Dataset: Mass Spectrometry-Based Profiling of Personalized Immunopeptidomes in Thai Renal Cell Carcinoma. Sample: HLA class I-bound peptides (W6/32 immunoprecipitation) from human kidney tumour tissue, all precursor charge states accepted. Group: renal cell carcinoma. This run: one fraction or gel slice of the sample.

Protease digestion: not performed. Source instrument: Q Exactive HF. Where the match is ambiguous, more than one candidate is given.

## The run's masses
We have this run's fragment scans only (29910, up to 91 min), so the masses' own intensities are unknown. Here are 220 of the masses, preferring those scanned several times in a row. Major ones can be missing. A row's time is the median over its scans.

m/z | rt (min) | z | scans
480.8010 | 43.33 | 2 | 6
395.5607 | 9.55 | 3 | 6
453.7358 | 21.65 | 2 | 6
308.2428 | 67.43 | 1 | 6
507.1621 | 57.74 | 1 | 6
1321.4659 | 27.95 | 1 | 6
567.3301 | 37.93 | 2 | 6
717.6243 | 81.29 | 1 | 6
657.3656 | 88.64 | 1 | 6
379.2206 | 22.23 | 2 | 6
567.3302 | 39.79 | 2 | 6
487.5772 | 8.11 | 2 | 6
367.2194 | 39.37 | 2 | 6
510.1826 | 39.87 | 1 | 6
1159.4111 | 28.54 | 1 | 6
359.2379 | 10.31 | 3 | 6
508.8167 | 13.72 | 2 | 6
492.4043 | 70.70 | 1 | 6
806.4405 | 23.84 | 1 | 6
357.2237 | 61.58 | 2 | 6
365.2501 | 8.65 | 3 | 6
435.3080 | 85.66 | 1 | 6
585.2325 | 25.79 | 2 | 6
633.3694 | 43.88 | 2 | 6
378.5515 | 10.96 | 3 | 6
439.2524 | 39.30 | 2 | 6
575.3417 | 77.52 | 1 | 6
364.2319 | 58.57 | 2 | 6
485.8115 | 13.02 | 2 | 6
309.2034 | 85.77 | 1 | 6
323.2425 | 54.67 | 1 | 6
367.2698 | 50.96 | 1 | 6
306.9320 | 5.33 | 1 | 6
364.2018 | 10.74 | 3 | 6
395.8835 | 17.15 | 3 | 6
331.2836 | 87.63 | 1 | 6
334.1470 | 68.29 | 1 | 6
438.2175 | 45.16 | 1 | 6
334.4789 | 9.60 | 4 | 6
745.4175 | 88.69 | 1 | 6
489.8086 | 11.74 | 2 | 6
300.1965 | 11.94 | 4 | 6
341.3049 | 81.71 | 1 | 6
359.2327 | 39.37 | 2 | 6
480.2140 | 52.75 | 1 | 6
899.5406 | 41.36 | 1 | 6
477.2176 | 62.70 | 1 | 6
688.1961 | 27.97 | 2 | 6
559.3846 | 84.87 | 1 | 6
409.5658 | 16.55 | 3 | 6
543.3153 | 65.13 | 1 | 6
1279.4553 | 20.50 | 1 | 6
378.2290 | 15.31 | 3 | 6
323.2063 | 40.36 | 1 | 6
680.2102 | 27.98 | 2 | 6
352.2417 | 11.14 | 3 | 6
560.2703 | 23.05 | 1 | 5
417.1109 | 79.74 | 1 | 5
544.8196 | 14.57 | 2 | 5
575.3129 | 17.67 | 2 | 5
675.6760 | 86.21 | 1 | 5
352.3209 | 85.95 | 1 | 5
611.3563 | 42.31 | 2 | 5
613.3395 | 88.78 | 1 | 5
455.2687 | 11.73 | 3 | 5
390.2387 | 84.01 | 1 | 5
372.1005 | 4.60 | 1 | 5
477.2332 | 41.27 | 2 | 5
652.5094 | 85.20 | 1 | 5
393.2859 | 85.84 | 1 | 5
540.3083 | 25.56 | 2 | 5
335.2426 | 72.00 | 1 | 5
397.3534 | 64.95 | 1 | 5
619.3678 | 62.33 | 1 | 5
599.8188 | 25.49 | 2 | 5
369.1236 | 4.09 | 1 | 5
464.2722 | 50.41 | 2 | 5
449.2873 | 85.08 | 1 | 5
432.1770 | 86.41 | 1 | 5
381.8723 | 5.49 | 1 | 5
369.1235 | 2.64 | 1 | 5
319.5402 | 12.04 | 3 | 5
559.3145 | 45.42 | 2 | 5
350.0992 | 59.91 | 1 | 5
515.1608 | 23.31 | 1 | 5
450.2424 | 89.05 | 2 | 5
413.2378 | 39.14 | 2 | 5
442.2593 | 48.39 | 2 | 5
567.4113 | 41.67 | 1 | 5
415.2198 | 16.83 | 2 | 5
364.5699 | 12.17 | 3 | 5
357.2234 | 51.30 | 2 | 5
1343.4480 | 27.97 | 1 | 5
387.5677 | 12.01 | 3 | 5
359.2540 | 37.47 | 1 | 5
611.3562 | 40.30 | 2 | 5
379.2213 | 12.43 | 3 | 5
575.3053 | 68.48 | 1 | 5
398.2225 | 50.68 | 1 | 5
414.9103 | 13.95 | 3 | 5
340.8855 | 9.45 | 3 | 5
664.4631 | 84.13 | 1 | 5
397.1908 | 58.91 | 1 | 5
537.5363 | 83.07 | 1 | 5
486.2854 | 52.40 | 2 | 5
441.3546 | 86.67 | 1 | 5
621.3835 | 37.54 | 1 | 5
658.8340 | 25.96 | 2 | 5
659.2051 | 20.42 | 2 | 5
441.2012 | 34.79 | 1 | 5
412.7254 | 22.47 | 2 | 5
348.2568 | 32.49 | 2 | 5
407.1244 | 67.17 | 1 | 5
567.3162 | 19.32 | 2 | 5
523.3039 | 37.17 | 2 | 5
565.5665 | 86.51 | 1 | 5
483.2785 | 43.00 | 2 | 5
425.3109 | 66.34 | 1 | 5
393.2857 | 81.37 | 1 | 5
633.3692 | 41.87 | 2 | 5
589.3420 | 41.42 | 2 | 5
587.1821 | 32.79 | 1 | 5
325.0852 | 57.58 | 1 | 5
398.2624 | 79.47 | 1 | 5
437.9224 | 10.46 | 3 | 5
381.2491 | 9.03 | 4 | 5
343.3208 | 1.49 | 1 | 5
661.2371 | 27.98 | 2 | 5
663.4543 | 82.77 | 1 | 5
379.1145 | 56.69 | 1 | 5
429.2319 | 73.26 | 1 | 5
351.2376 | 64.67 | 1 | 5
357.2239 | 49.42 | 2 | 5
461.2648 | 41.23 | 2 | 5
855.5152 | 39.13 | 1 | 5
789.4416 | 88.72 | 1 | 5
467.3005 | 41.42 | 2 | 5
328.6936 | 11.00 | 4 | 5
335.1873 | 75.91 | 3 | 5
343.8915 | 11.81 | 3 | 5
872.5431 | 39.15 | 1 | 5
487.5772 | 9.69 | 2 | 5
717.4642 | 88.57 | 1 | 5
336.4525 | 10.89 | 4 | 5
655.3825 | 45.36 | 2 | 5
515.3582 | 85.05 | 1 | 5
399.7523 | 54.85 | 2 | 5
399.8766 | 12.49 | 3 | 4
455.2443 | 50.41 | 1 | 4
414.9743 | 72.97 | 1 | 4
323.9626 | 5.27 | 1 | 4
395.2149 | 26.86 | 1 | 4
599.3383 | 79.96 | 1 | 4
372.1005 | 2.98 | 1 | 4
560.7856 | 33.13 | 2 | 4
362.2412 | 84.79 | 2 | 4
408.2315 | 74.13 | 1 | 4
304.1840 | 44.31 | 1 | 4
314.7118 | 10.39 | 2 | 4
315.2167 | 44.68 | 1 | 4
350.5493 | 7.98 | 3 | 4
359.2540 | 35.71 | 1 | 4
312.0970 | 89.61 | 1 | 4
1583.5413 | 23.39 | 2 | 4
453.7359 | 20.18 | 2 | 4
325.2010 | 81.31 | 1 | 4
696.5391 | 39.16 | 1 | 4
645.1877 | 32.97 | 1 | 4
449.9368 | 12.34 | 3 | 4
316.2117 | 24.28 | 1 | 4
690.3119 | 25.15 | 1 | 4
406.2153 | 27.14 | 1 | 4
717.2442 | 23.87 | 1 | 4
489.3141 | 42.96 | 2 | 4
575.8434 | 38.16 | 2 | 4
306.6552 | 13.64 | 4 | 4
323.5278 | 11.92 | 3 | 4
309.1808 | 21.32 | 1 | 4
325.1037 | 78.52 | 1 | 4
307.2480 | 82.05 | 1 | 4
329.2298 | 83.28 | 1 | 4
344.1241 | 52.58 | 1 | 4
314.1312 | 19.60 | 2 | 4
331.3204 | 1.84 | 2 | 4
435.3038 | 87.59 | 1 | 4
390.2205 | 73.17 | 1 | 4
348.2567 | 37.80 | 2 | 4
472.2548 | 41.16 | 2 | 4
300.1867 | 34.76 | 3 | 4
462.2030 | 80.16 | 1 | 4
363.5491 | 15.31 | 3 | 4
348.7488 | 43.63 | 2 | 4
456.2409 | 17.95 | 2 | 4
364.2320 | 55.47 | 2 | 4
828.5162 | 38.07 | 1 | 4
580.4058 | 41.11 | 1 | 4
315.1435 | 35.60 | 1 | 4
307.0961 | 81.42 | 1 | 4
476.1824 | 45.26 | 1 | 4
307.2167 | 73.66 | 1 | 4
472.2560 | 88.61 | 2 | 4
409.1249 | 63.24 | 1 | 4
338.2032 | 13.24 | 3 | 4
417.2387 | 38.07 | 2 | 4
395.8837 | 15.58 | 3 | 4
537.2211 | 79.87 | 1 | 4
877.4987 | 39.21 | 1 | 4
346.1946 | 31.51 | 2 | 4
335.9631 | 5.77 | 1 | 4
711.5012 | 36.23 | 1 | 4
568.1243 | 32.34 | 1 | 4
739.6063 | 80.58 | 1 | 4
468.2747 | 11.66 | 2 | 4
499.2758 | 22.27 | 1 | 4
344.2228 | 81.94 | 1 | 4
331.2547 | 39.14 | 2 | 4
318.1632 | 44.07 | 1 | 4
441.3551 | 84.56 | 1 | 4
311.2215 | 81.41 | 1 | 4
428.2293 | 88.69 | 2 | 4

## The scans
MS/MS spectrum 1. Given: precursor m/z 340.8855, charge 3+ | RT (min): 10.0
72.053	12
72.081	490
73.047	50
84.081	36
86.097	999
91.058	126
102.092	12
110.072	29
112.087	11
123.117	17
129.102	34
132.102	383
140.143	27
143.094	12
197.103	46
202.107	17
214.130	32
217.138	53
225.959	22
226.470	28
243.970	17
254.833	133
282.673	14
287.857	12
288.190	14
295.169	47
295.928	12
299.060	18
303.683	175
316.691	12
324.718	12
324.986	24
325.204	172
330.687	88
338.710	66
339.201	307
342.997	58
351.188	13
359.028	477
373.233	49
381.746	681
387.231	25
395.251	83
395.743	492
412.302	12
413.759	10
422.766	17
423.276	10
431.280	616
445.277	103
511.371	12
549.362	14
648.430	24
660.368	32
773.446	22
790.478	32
Marked peaks: 86.097: immonium L/I, 395.743: b7++, 72.081: immonium V, 132.102: y1, 339.201: b6++, 303.683: b5++, 445.277: b8++, 330.687: b6-NH3++, 295.169: b5-NH3++, 197.103: b2-NH3, 214.130: b2, 790.478: b7, 660.368: b6-NH3, 110.072: immonium H, 387.231: b7-NH3++, 773.446: b7-NH3, 351.188: b3, 112.087: immonium R-NH3
Candidate peptides: {"GRHVRALVL": "confident, 99%"}
Protein: Ubiquitin-like modifier-activating enzyme 1 (UBA1, P22314)

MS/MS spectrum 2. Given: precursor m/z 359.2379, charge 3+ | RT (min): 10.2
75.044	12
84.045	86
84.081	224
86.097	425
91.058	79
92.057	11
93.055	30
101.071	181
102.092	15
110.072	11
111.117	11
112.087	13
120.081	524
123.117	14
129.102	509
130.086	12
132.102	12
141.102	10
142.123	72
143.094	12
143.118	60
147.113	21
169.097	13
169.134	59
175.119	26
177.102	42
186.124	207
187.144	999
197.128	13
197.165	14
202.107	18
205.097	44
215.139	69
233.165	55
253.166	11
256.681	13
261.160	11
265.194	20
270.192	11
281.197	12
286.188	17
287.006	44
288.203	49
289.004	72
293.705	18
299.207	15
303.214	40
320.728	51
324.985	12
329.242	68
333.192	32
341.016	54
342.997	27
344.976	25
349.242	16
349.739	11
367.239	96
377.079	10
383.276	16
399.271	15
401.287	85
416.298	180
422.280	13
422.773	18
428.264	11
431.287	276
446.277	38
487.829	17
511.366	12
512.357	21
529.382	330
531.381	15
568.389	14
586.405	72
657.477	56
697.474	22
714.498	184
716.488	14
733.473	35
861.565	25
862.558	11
Marked peaks: 187.144: a2, 120.081: immonium F, 129.102: y1-H2O, 86.097: immonium L/I, 529.382: y4, 431.287: y7++, 84.081: immonium K-NH3, 186.124: GK internal, 714.498: y6, 416.298: y3, 215.139: b2, 329.242: y5++, 657.477: y5, 233.165: IF-CO internal, 320.728: y5-NH3++, 205.097: FG internal, 177.102: FG-CO internal, 303.214: y2, 446.277: IFGK internal, 333.192: FGK internal, 861.565: y7, 697.474: y6-NH3, 147.113: y1, 512.357: y4-NH3, 265.194: y4++, 422.773: y7-NH3++, 487.829: y8++, 286.188: y2-NH3, 349.242: y6-NH3++, 383.276: IIR internal, 399.271: y3-NH3, 299.207: GKI internal, 197.128: b2-H2O, 256.681: y4-NH3++, 112.087: immonium R-NH3, 130.086: y1-NH3, 270.192: IR internal, 261.160: IF internal
Candidate peptides: {"TIFGKIIRK": "confident, 99%"}
Protein: Adenosine 5'-monophosphoramidase HINT1 (HINT1, P49773)

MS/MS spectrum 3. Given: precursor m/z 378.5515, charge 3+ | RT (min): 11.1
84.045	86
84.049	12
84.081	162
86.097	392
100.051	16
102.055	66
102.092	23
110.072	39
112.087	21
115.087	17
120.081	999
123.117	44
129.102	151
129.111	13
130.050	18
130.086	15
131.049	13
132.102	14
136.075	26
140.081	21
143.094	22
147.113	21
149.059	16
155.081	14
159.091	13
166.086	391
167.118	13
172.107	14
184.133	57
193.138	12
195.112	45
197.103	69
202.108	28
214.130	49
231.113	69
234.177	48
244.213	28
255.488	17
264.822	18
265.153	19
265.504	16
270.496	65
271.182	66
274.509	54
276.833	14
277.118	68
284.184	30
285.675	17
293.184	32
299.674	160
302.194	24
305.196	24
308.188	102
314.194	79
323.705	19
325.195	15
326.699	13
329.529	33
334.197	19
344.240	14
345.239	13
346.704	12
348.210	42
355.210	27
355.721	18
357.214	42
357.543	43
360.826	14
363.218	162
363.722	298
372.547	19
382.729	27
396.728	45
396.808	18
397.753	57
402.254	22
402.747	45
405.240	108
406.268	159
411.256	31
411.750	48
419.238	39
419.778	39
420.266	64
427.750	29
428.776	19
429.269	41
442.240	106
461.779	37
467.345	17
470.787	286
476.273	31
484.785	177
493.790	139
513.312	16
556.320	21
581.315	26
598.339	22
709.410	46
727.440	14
Marked peaks: 120.081: immonium F, 86.097: immonium L/I, 166.086: y1, 363.722: b6++, 484.785: b8++, 84.081: immonium K-NH3, 299.674: b5++, 442.240: b4, 84.045: immonium E-H2O, 197.103: b2-NH3, 277.118: y2-H2O, 102.055: immonium E, 420.266: b7++, 214.130: b2, 411.750: b7-NH3++, 709.410: b6-NH3, 411.256: b7-H2O++, 476.273: b8-NH3++, 355.210: b6-NH3++, 581.315: b5-NH3, 598.339: b5, 112.087: immonium R-NH3, 372.547: prec-H2O+++, 513.312: LDRK internal, 346.704: y5++
Candidate peptides: {"GRLDRKIEF": "likely, 80%", "GRIDRKIEF": "unlikely, 20%"}
Protein: 26S proteasome regulatory subunit 6A (PSMC3, P17980) (or a close relative)

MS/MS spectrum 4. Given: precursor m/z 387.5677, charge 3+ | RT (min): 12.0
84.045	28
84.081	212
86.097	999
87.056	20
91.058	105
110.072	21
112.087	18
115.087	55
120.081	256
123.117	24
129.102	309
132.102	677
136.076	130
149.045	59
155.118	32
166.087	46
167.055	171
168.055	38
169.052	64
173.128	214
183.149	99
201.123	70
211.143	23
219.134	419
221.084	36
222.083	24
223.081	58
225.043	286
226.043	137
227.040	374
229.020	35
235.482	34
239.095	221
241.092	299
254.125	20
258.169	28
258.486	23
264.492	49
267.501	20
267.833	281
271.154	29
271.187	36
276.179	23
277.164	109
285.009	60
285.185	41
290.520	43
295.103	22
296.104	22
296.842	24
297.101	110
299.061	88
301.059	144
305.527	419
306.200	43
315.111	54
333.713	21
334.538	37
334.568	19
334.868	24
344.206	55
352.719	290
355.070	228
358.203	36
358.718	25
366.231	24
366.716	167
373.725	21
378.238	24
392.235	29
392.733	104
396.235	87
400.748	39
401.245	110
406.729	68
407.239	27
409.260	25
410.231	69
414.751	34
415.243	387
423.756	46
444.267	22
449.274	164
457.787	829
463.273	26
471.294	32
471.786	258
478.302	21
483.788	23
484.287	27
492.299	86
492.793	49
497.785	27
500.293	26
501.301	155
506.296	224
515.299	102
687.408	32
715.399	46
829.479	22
Marked peaks: 86.097: immonium L/I, 132.102: y1, 219.134: y2, 415.243: b6++, 471.786: b7++, 506.296: b8-H2O++, 84.081: immonium K-NH3, 366.716: b5++, 136.076: immonium Y, 515.299: b8++, 201.123: y2-H2O, 406.729: b6-NH3++, 715.399: b5-NH3, 285.185: b4++, 358.203: b5-NH3++, 84.045: immonium Q-NH3, 463.273: b7-NH3++, 276.179: b4-H2O++, 829.479: b6, 112.087: immonium R-NH3
Candidate peptides: {"RRKQYPISL": "confident, 99%"}
Protein: ATP-dependent RNA helicase DDX3X (DDX3X, O00571) (or a close relative)

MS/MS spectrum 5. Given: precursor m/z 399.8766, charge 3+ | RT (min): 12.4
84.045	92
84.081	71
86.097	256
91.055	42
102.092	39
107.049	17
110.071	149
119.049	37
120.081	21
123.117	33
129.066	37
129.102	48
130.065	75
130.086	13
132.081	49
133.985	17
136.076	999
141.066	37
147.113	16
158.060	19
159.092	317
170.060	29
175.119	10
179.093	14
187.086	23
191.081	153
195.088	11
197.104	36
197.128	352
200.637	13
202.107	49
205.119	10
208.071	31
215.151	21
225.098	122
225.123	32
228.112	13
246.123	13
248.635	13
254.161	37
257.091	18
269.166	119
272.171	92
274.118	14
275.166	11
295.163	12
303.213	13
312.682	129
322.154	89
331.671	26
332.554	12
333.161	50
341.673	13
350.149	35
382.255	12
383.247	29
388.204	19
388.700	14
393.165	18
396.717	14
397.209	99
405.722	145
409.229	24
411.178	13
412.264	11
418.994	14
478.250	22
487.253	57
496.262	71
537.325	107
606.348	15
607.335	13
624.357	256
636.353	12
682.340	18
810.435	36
Marked peaks: 136.076: immonium Y, 197.128: a2, 159.092: immonium W, 624.357: y5, 86.097: immonium L/I, 110.071: immonium H, 405.722: y6++, 312.682: y5++, 225.098: SH internal, 269.166: y4++, 537.325: y4, 397.209: y6-NH3++, 84.045: a1, 322.154: YW-CO internal, 84.081: immonium K-NH3, 487.253: y7++, 129.102: y1-H2O, 254.161: PR internal, 197.104: SH-CO internal, 810.435: y6, 350.149: YW internal, 225.123: b2, 478.250: y7-H2O++, 393.165: WSH-H2O internal, 147.113: y1, 606.348: y5-H2O, 274.118: WS internal, 396.717: y6-H2O++, 411.178: WSH internal, 130.086: y1-NH3, 607.335: y5-NH3, 246.123: WS-CO internal, 303.213: y2, 200.637: y3++, 382.255: y3-H2O
Candidate peptides: {"[Gln->pyro-Glu]-QLYWSHPRK": "confident, 99%"}
Protein: Small ribosomal subunit protein uS14 (RPS29, P62273)

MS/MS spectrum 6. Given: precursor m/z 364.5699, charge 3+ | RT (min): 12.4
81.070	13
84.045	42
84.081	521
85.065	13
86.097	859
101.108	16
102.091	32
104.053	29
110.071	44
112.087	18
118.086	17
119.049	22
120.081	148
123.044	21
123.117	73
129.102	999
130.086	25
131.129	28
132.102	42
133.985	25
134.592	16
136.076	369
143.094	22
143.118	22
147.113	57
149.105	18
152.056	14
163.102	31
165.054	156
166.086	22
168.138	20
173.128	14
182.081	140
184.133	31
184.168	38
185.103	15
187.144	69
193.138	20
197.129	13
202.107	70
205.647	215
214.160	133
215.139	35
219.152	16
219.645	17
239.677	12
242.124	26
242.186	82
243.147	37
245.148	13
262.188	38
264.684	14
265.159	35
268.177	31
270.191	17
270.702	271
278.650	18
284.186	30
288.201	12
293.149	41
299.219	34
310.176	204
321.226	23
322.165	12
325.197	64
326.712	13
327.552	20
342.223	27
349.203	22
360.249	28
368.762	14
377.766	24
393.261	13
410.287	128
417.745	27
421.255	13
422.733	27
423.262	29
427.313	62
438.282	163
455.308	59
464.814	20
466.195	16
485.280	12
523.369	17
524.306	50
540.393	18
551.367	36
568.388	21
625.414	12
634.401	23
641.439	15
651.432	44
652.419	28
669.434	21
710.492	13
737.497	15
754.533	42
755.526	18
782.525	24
Marked peaks: 86.097: immonium L/I, 84.081: immonium K-NH3, 136.076: immonium Y, 310.176: y2, 438.282: b4-NH3, 182.081: y1, 325.197: b3-NH3, 427.313: a4, 455.308: b4, 524.306: y4, 651.432: b6-H2O, 754.533: a7, 293.149: y2-NH3, 551.367: b5-NH3, 163.102: b3-NH3++, 268.177: b2-NH3, 423.262: y3, 652.419: b6-NH3, 342.223: b3, 782.525: b7, 568.388: b5, 669.434: b6, 540.393: a5, 112.087: immonium R-NH3, 219.645: b4-NH3++, 134.592: b2-NH3++, 101.108: a1, 219.152: b4-H2O++, 326.712: b6-NH3++
Candidate peptides: {"KRGILTLKY": "confident, 99%"}
Protein: Actin, cytoplasmic 2 (ACTG1, P63261) (or a close relative)

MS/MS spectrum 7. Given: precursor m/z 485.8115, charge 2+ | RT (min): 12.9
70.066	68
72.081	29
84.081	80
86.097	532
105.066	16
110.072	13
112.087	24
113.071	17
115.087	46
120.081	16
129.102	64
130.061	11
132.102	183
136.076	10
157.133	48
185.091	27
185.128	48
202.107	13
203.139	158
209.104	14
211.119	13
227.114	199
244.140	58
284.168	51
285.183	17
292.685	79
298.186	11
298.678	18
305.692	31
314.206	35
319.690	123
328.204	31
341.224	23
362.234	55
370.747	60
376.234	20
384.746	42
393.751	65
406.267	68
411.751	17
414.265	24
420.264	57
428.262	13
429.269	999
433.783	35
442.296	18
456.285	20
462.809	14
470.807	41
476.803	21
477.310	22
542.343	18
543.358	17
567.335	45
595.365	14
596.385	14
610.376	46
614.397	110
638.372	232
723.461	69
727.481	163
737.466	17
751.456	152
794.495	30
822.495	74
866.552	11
Marked peaks: 86.097: immonium L/I, 638.372: b6-NH3, 227.114: b2-NH3, 132.102: y1, 727.481: y7, 203.139: y2, 751.456: b7-NH3, 319.690: b6-NH3++, 614.397: y6, 292.685: b5++, 822.495: b8-NH3, 244.140: b2, 420.264: b8++, 284.168: b5-NH3++, 185.128: y2-H2O, 567.335: b5-NH3, 384.746: b7++, 433.783: y8-NH3++, 328.204: b6++, 112.087: immonium R-NH3, 476.803: prec-H2O++, 376.234: b7-NH3++, 442.296: y8++, 411.751: b8-NH3++, 543.358: y5, 428.262: b4, 866.552: y8-NH3
Candidate peptides: {"SRIARALAL": "confident, 99%"}
Protein: CCN family member 1 (CCN1, O00622)

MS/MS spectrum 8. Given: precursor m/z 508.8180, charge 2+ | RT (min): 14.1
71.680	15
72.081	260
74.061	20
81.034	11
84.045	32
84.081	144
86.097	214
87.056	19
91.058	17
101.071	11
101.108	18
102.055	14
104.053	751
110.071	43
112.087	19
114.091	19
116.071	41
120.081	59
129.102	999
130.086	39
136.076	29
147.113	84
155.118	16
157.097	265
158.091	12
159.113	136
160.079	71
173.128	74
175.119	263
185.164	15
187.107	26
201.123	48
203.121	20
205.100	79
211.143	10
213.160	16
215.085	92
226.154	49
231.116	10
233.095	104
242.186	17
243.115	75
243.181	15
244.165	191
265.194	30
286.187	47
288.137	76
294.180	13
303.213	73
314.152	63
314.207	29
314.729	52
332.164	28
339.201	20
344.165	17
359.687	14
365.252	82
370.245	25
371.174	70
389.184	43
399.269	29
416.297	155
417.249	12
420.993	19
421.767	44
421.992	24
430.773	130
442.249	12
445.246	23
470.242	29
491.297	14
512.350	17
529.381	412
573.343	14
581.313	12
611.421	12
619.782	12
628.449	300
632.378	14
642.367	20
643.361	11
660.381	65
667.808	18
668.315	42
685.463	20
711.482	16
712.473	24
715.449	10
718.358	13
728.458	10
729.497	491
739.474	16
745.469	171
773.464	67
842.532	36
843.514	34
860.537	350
Marked peaks: 129.102: a2, 104.053: immonium M, 729.497: y6, 529.381: y4, 860.537: y7, 628.449: y5, 157.097: b2, 175.119: y1, 72.081: immonium V, 86.097: immonium L/I, 416.297: y3, 84.081: immonium K-NH3, 430.773: y7++, 233.095: MT internal, 215.085: MT-H2O internal, 365.252: y6++, 205.100: MT-CO internal, 288.137: b3, 173.128: TV-CO internal, 303.213: y2, 371.174: b4-H2O, 314.152: VMT-H2O internal, 314.729: y5++, 201.123: TV internal, 286.187: y2-NH3, 389.184: b4, 843.514: y7-NH3, 265.194: y4++, 314.207: TVL internal, 399.269: y3-NH3, 470.242: b5-H2O, 332.164: VMT internal, 712.473: y6-NH3, 445.246: MTVL internal, 203.121: VM-CO internal, 74.061: immonium T, 112.087: immonium R-NH3, 101.108: immonium K, 242.186: IK internal, 512.350: y4-NH3, 213.160: VL internal, 711.482: y6-H2O, 185.164: VL-CO internal, 158.091: y1-NH3, 611.421: y5-NH3, 231.116: VM internal
Candidate peptides: {"GVMTVLIKR": "confident, 99%"}
Protein: Heat shock cognate 71 kDa protein (HSPA8, P11142)

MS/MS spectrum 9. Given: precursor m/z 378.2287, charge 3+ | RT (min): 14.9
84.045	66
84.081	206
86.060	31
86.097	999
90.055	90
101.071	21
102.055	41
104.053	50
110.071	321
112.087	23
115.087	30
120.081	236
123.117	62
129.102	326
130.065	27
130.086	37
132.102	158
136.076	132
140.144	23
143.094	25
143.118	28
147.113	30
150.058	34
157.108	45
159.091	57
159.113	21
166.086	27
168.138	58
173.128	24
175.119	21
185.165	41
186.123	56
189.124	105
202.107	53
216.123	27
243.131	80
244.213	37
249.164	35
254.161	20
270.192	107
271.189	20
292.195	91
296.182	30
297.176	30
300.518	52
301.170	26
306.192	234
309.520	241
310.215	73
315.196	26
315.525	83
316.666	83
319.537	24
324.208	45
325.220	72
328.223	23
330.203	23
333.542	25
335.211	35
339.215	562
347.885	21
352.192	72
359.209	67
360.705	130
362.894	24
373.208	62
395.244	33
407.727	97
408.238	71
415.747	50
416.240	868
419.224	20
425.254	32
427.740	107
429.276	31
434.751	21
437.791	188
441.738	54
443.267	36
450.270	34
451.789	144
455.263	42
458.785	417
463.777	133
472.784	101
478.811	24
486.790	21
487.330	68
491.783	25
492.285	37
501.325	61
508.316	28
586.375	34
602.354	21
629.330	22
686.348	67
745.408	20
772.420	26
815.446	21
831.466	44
Marked peaks: 86.097: immonium L/I, 416.240: b6++, 120.081: immonium F, 84.081: immonium K-NH3, 463.777: b7-H2O++, 189.124: y2, 472.784: b7++, 407.727: b6-NH3++, 90.055: y1, 352.192: b5++, 487.330: y5, 686.348: b5-NH3, 159.091: immonium W, 157.108: b2++, 831.466: b6, 296.182: b2-NH3, 112.087: immonium R-NH3, 629.330: b4-NH3
Candidate peptides: {"RRFWGKIVA": "confident, 99%"}
Protein: GTP-binding protein GEM (GEM, P55040)

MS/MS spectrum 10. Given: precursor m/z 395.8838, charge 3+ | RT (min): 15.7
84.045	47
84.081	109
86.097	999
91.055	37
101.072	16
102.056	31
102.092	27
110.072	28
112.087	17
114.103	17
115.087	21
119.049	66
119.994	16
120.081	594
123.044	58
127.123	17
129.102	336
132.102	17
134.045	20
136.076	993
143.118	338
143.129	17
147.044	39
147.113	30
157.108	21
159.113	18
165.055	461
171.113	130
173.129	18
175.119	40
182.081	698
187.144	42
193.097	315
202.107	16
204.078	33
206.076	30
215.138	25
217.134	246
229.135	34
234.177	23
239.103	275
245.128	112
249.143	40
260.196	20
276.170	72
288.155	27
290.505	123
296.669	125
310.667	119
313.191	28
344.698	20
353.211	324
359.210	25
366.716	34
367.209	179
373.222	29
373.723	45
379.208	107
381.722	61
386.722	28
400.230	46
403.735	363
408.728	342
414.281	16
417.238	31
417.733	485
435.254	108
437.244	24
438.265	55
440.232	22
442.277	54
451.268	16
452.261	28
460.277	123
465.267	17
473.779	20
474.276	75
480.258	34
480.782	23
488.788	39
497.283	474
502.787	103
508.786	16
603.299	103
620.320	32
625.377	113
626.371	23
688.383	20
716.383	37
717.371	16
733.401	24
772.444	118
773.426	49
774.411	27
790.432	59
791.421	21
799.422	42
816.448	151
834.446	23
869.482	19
Marked peaks: 86.097: immonium L/I, 136.076: immonium Y, 182.081: y1, 417.733: b7++, 408.728: b7-H2O++, 143.118: IG-CO internal, 239.103: y2, 367.209: b6++, 816.448: b7-H2O, 171.113: IG internal, 310.667: b5++, 603.299: b5-NH3, 502.787: b9++, 474.276: b8++, 187.144: IT-CO internal, 716.383: b6-NH3, 229.135: b4++, 620.320: b5, 215.138: IT internal, 440.232: b4-NH3, 157.108: b2++, 112.087: immonium R-NH3, 465.267: b8-H2O++
Candidate peptides: {"RRSGYITIGY": "confident, 99%"}
Protein: BTB/POZ domain-containing protein KCTD12 (KCTD12, Q96CX2)

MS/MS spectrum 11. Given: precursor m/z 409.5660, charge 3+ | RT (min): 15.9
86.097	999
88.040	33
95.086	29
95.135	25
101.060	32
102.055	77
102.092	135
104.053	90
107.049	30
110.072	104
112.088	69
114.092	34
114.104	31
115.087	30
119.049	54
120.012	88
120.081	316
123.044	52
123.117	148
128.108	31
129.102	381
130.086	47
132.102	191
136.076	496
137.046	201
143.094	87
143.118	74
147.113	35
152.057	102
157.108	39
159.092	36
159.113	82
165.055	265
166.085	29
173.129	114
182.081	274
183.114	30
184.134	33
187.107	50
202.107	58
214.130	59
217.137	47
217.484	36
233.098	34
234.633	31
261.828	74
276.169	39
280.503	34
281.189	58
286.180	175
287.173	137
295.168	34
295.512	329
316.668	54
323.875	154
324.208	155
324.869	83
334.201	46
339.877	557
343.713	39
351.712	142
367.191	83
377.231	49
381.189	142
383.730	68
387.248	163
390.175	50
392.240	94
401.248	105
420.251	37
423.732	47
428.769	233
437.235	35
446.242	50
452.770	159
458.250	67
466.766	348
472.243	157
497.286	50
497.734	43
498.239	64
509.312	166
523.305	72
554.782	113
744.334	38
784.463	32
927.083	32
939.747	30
Marked peaks: 86.097: immonium L/I, 136.076: immonium Y, 466.766: b7++, 120.081: immonium F, 182.081: y1, 351.712: b5++, 401.248: b6++, 392.240: b6-H2O++, 104.053: immonium M, 523.305: b8++, 112.088: immonium R-NH3, 458.250: b7-NH3++, 214.130: b3++, 157.108: b2++, 295.168: y2, 784.463: b6-NH3
Candidate peptides: {"RRNFKVMIY": "confident, 99%"}
Protein: Caveolae-associated protein 1 (CAVIN1, Q6NZI2)

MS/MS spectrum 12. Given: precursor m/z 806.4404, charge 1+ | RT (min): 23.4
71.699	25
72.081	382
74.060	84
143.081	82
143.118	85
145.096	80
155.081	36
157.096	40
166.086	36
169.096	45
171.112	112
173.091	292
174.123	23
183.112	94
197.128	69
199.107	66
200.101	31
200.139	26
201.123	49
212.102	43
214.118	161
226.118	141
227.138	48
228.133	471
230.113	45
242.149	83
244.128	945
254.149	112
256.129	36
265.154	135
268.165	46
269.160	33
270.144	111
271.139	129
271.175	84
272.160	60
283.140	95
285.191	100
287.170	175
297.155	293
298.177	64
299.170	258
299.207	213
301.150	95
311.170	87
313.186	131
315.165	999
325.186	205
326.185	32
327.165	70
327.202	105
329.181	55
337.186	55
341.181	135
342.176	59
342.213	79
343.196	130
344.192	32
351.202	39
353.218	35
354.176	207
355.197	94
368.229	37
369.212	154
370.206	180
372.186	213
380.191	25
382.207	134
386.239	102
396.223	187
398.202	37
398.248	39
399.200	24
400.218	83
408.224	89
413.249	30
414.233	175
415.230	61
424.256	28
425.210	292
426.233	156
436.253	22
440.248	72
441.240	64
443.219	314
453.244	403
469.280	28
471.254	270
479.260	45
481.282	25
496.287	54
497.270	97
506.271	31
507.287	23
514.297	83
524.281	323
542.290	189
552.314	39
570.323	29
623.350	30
Marked peaks: 315.165: b4, 244.128: b3, 228.133: AVG internal, 453.244: b6-H2O, 72.081: immonium V, 524.281: b7-H2O, 297.155: b4-H2O, 173.091: b2, 471.254: b6, 299.170: AAVG internal, 542.290: b7, 396.223: b5-H2O, 414.233: b5, 287.170: a4, 214.118: AAA internal, 265.154: y2, 313.186: AAAV internal, 327.202: VGAV internal, 386.239: a5, 74.060: a1, 514.297: a7, 242.149: AAV internal, 145.096: a2, 166.086: y1, 623.350: b8-H2O
Candidate peptides: {"TAAAVGAVF": "confident, 99%"}
Protein: NADH dehydrogenase [ubiquinone] 1 alpha subcomplex subunit 11 (NDUFA11, Q86Y39)

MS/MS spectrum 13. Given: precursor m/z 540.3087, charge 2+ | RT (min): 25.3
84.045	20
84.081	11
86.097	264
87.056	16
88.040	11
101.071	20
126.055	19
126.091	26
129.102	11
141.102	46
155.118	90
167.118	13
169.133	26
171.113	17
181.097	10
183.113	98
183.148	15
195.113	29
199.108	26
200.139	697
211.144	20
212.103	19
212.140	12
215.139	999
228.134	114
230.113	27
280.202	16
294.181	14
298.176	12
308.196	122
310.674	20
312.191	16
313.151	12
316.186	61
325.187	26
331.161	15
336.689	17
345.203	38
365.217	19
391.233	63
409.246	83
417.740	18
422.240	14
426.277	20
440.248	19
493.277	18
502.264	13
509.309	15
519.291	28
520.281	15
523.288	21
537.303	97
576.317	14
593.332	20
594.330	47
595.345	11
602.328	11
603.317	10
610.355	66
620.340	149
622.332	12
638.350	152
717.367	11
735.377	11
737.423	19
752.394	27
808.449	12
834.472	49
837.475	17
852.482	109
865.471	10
Marked peaks: 215.139: y2, 200.139: a2, 86.097: immonium L/I, 638.350: PPLTQT internal, 308.196: IPP internal, 228.134: b2, 852.482: y8, 537.303: PPLTQ internal, 409.246: PPLT internal, 316.186: y3, 834.472: y8-H2O, 195.113: PP internal, 230.113: TQ internal, 199.108: TP internal, 325.187: b3, 84.045: immonium Q-NH3, 101.071: immonium Q, 211.144: IP internal, 212.103: TQ-H2O internal, 737.423: y7-H2O, 440.248: PLTQ internal, 171.113: TP-CO internal, 87.056: a1, 312.191: PLT internal, 331.161: TQT internal, 183.148: IP-CO internal, 294.181: PLT-H2O internal, 422.240: b4, 167.118: PP-CO internal, 313.151: TQT-H2O internal, 298.176: y3-H2O, 865.471: b8, 181.097: TP-H2O internal
Candidate peptides: {"NIPPLTQTPV": "confident, 98%"}
Protein: Beta-casein (CSN2, P02666, Bos taurus), a common contaminant

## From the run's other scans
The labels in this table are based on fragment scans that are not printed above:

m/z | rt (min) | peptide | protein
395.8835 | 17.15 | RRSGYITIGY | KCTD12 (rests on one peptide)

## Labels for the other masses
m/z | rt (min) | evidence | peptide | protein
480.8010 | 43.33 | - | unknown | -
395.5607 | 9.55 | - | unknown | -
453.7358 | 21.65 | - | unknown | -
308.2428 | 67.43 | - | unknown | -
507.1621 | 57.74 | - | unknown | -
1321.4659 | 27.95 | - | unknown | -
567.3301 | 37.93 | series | likely a PEG-type polymer or detergent, in a series 44.026 Da apart in neutral mass | -
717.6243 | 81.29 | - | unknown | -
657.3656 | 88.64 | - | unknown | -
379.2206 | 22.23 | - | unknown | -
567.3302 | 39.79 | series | likely a PEG-type polymer or detergent, in a series 44.026 Da apart in neutral mass | -
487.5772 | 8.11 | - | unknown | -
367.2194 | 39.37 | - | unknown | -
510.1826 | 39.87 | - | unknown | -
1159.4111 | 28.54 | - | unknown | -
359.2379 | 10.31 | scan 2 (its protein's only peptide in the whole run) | TIFGKIIRK | HINT1 (rests on one peptide)
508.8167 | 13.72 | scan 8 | GVMTVLIKR | HSPA8
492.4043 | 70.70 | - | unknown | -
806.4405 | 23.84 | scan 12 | TAAAVGAVF | NDUFA11
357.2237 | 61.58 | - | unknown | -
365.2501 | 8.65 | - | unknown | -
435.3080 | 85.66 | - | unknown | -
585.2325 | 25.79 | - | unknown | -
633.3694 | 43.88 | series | likely a PEG-type polymer or detergent, in a series 44.026 Da apart in neutral mass | -
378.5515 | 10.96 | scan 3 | GRLDRKIEF (I or L uncertain) | PSMC3 (or a close relative)
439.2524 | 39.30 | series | likely a PEG-type polymer or detergent, in a series 44.026 Da apart in neutral mass | -
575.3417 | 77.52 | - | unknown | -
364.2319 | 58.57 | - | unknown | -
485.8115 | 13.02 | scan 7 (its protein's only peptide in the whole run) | SRIARALAL | CCN1 (rests on one peptide)
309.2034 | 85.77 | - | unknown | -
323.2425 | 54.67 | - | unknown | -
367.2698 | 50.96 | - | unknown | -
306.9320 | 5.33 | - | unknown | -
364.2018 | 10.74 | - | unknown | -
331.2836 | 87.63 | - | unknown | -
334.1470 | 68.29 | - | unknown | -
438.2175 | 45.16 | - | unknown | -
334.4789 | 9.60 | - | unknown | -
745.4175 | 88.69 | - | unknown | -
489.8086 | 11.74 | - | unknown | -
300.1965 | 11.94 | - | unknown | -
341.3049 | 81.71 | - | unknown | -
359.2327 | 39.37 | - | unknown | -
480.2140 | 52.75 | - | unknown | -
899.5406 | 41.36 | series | likely a PEG-type polymer or detergent, in a series 44.026 Da apart in neutral mass | -
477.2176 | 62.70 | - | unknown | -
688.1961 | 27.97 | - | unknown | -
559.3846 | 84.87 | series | likely a PEG-type polymer or detergent, in a series 44.026 Da apart in neutral mass | -
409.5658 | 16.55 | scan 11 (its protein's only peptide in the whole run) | RRNFKVMIY | CAVIN1 (rests on one peptide)
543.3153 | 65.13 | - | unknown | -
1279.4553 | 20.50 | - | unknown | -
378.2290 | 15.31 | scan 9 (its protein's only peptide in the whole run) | RRFWGKIVA | GEM (rests on one peptide)
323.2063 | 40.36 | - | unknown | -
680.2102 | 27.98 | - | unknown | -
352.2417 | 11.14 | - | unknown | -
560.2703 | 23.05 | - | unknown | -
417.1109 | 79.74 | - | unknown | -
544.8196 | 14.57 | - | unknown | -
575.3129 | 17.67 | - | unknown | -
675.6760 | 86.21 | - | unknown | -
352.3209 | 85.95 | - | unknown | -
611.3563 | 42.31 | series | likely a PEG-type polymer or detergent, in a series 44.026 Da apart in neutral mass | -
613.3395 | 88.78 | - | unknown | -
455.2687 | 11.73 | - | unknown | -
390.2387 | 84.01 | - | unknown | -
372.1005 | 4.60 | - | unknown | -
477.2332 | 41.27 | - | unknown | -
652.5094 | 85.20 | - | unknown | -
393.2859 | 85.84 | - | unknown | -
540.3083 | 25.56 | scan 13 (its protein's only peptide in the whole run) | NIPPLTQTPV | CSN2 of Bos taurus, a contaminant (rests on one peptide)
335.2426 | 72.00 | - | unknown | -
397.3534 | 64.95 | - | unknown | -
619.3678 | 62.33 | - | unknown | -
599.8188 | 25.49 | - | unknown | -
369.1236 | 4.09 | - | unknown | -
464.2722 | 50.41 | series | likely a PEG-type polymer or detergent, in a series 44.026 Da apart in neutral mass | -
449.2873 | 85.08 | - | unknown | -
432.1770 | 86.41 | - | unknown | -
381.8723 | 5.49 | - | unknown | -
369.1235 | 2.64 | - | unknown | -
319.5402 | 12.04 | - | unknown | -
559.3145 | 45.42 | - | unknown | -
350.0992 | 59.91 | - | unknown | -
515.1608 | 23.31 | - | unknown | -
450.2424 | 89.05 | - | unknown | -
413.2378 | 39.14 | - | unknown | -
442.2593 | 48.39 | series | likely a PEG-type polymer or detergent, in a series 44.026 Da apart in neutral mass | -
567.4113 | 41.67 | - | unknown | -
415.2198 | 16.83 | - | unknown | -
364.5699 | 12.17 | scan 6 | KRGILTLKY | ACTG1 (or a close relative)
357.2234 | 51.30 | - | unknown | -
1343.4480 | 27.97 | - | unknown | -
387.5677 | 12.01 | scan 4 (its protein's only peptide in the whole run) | RRKQYPISL | DDX3X (or a close relative) (rests on one peptide)
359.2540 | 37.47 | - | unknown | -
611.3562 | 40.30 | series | likely a PEG-type polymer or detergent, in a series 44.026 Da apart in neutral mass | -
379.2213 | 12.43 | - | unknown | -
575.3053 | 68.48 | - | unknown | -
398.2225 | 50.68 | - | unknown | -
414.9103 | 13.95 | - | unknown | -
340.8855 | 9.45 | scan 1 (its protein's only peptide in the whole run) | GRHVRALVL | UBA1 (rests on one peptide)
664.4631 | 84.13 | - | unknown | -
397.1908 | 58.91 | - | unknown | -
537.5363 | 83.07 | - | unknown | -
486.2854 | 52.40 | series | likely a PEG-type polymer or detergent, in a series 44.026 Da apart in neutral mass | -
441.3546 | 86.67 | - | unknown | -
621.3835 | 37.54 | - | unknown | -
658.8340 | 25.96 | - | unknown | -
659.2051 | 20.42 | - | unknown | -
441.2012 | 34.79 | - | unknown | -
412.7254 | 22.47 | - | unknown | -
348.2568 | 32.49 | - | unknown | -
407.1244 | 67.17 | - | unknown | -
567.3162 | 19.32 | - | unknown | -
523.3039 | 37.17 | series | likely a PEG-type polymer or detergent, in a series 44.026 Da apart in neutral mass | -
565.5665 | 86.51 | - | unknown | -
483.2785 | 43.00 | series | likely a PEG-type polymer or detergent, in a series 44.026 Da apart in neutral mass | -
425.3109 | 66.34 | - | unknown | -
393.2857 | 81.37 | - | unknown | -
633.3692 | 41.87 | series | likely a PEG-type polymer or detergent, in a series 44.026 Da apart in neutral mass | -
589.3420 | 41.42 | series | likely a PEG-type polymer or detergent, in a series 44.026 Da apart in neutral mass | -
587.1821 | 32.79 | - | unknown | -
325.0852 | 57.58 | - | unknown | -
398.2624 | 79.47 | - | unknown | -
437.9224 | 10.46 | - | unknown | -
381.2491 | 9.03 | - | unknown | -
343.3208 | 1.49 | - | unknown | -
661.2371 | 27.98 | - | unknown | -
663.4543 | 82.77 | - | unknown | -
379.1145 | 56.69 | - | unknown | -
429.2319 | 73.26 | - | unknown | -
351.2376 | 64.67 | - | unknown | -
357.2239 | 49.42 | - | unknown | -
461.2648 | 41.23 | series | likely a PEG-type polymer or detergent, in a series 44.026 Da apart in neutral mass | -
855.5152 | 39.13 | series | likely a PEG-type polymer or detergent, in a series 44.026 Da apart in neutral mass | -
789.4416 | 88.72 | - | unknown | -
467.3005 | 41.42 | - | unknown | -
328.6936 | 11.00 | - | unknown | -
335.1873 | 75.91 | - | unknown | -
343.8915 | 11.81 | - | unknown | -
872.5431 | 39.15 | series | likely a PEG-type polymer or detergent, in a series 44.026 Da apart in neutral mass | -
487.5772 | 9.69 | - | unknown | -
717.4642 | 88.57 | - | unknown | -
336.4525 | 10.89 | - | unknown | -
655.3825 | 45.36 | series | likely a PEG-type polymer or detergent, in a series 44.026 Da apart in neutral mass | -
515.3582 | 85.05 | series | likely a PEG-type polymer or detergent, in a series 44.026 Da apart in neutral mass | -
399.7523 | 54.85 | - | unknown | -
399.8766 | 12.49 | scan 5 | [Gln->pyro-Glu]-QLYWSHPRK | RPS29
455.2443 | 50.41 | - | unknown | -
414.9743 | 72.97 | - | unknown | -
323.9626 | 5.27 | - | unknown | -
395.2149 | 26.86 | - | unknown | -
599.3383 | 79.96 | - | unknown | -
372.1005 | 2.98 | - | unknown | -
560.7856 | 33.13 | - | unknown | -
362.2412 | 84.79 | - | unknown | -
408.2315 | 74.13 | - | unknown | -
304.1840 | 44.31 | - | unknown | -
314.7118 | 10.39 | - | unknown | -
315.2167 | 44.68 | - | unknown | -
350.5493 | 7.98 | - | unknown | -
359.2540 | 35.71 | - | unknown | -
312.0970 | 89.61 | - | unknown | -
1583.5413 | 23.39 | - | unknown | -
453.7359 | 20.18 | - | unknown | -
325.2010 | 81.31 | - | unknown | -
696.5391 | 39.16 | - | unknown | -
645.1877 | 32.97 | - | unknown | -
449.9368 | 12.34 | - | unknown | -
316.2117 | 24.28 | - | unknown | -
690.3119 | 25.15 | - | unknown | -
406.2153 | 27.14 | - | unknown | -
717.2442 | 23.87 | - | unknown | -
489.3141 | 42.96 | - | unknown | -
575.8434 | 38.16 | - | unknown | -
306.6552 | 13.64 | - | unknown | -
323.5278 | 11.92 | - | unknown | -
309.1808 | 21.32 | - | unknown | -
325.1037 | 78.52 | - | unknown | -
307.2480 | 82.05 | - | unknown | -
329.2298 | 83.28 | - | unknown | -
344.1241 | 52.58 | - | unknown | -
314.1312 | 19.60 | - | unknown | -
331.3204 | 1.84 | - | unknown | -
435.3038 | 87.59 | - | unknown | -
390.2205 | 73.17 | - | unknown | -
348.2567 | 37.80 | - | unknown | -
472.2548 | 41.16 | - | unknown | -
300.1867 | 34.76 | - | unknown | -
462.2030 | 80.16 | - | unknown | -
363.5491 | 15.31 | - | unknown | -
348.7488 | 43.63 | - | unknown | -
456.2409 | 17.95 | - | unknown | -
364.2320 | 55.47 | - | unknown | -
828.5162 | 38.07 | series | likely a PEG-type polymer or detergent, in a series 44.026 Da apart in neutral mass | -
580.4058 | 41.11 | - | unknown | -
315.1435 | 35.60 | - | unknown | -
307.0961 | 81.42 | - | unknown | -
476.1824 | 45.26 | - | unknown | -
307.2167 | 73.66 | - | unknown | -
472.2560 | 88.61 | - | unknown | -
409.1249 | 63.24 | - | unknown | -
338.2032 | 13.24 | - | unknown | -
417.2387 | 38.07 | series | likely a PEG-type polymer or detergent, in a series 44.026 Da apart in neutral mass | -
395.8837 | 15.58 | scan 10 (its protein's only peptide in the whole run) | RRSGYITIGY | KCTD12 (rests on one peptide)
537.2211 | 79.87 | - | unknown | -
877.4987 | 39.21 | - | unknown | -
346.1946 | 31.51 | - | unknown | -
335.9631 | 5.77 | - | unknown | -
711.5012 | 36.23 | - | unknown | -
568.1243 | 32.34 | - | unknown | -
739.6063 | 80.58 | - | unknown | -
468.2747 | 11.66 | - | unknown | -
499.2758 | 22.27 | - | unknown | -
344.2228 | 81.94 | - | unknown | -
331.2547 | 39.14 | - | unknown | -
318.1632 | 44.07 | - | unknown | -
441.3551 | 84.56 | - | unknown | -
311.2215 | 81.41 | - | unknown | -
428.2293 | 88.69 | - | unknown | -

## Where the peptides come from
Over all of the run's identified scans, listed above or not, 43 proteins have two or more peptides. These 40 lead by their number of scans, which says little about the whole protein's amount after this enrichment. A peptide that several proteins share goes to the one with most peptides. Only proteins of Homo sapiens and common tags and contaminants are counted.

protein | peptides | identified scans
Ras GTPase-activating-like protein IQGAP1 (IQGAP1, P46940) | 3 | 8
Histone H2A type 1-B/E (H2AC4, P04908) (or a close relative) | 4 | 7
Heat shock cognate 71 kDa protein (HSPA8, P11142) | 2 | 7
Vimentin (VIM, P08670) | 6 | 6
Fibrinogen gamma chain (FGG, P02679) | 3 | 6
Small ribosomal subunit protein uS14 (RPS29, P62273) | 2 | 6
Actin, cytoplasmic 2 (ACTG1, P63261) (or a close relative) | 3 | 5
Nesprin-2 (SYNE2, Q8WXH0) | 3 | 5
Heterogeneous nuclear ribonucleoprotein R (HNRNPR, O43390) (or a close relative) | 2 | 5
Histone H3.1 (H3C1, P68431) (or a close relative) | 2 | 5
26S proteasome regulatory subunit 6A (PSMC3, P17980) | 2 | 5
Dedicator of cytokinesis protein 11 (DOCK11, Q5JSL3) | 3 | 4
Liprin-beta-1 (PPFIBP1, Q86W92) | 2 | 4
Plasmanylethanolamine desaturase 1 (PEDS1, A5PLL7) | 2 | 4
Endoplasmic reticulum chaperone BiP (HSPA5, P11021) | 2 | 4
Sterile alpha motif domain-containing protein 9-like (SAMD9L, Q8IVG5) | 2 | 3
Eukaryotic initiation factor 4A-I (EIF4A1, P60842) | 2 | 3
Double-stranded RNA-binding protein Staufen homolog 1 (STAU1, O95793) | 2 | 3
Putative inactive carbonic anhydrase 5B-like protein (CA5BP1, Q8WTZ4) | 2 | 3
Fibrinogen beta chain (FGB, P02675) | 2 | 3
HIG1 domain family member 1A, mitochondrial (HIGD1A, Q9Y241) | 2 | 3
NADH dehydrogenase [ubiquinone] 1 alpha subcomplex subunit 11 (NDUFA11, Q86Y39) | 2 | 3
Basement membrane-specific heparan sulfate proteoglycan core protein (HSPG2, P98160) | 2 | 3
Mortality factor 4-like protein 1 (MORF4L1, Q9UBU8) | 2 | 3
Multifunctional procollagen lysine hydroxylase and glycosyltransferase LH3 (PLOD3, O60568) | 2 | 2
E3 ubiquitin-protein ligase RNF213 (RNF213, Q63HN8) | 2 | 2
Neuroblast differentiation-associated protein AHNAK (AHNAK, Q09666) | 2 | 2
Probable phospholipid-transporting ATPase IIA (ATP9A, O75110) (or a close relative) | 2 | 2
Cytoplasmic dynein 1 heavy chain 1 (DYNC1H1, Q14204) | 2 | 2
Golgi pH regulator A (GPR89A, B7ZAQ6) | 2 | 2
General transcription factor II-I (GTF2I, P78347) | 2 | 2
E3 SUMO-protein ligase RanBP2 (RANBP2, P49792) | 2 | 2
DNA topoisomerase 2-alpha (TOP2A, P11388) | 2 | 2
Cold-inducible RNA-binding protein (CIRBP, Q14011) | 2 | 2
X-ray repair cross-complementing protein 5 (XRCC5, P13010) | 2 | 2
CD109 antigen (CD109, Q6YHK3) | 2 | 2
Coatomer subunit alpha (COPA, P53621) | 2 | 2
Protein mono-ADP-ribosyltransferase PARP14 (PARP14, Q460N5) | 2 | 2
Pre-rRNA-processing protein TSR1 homolog (TSR1, Q2NL82) | 2 | 2
Versican core protein (VCAN, P13611) | 2 | 2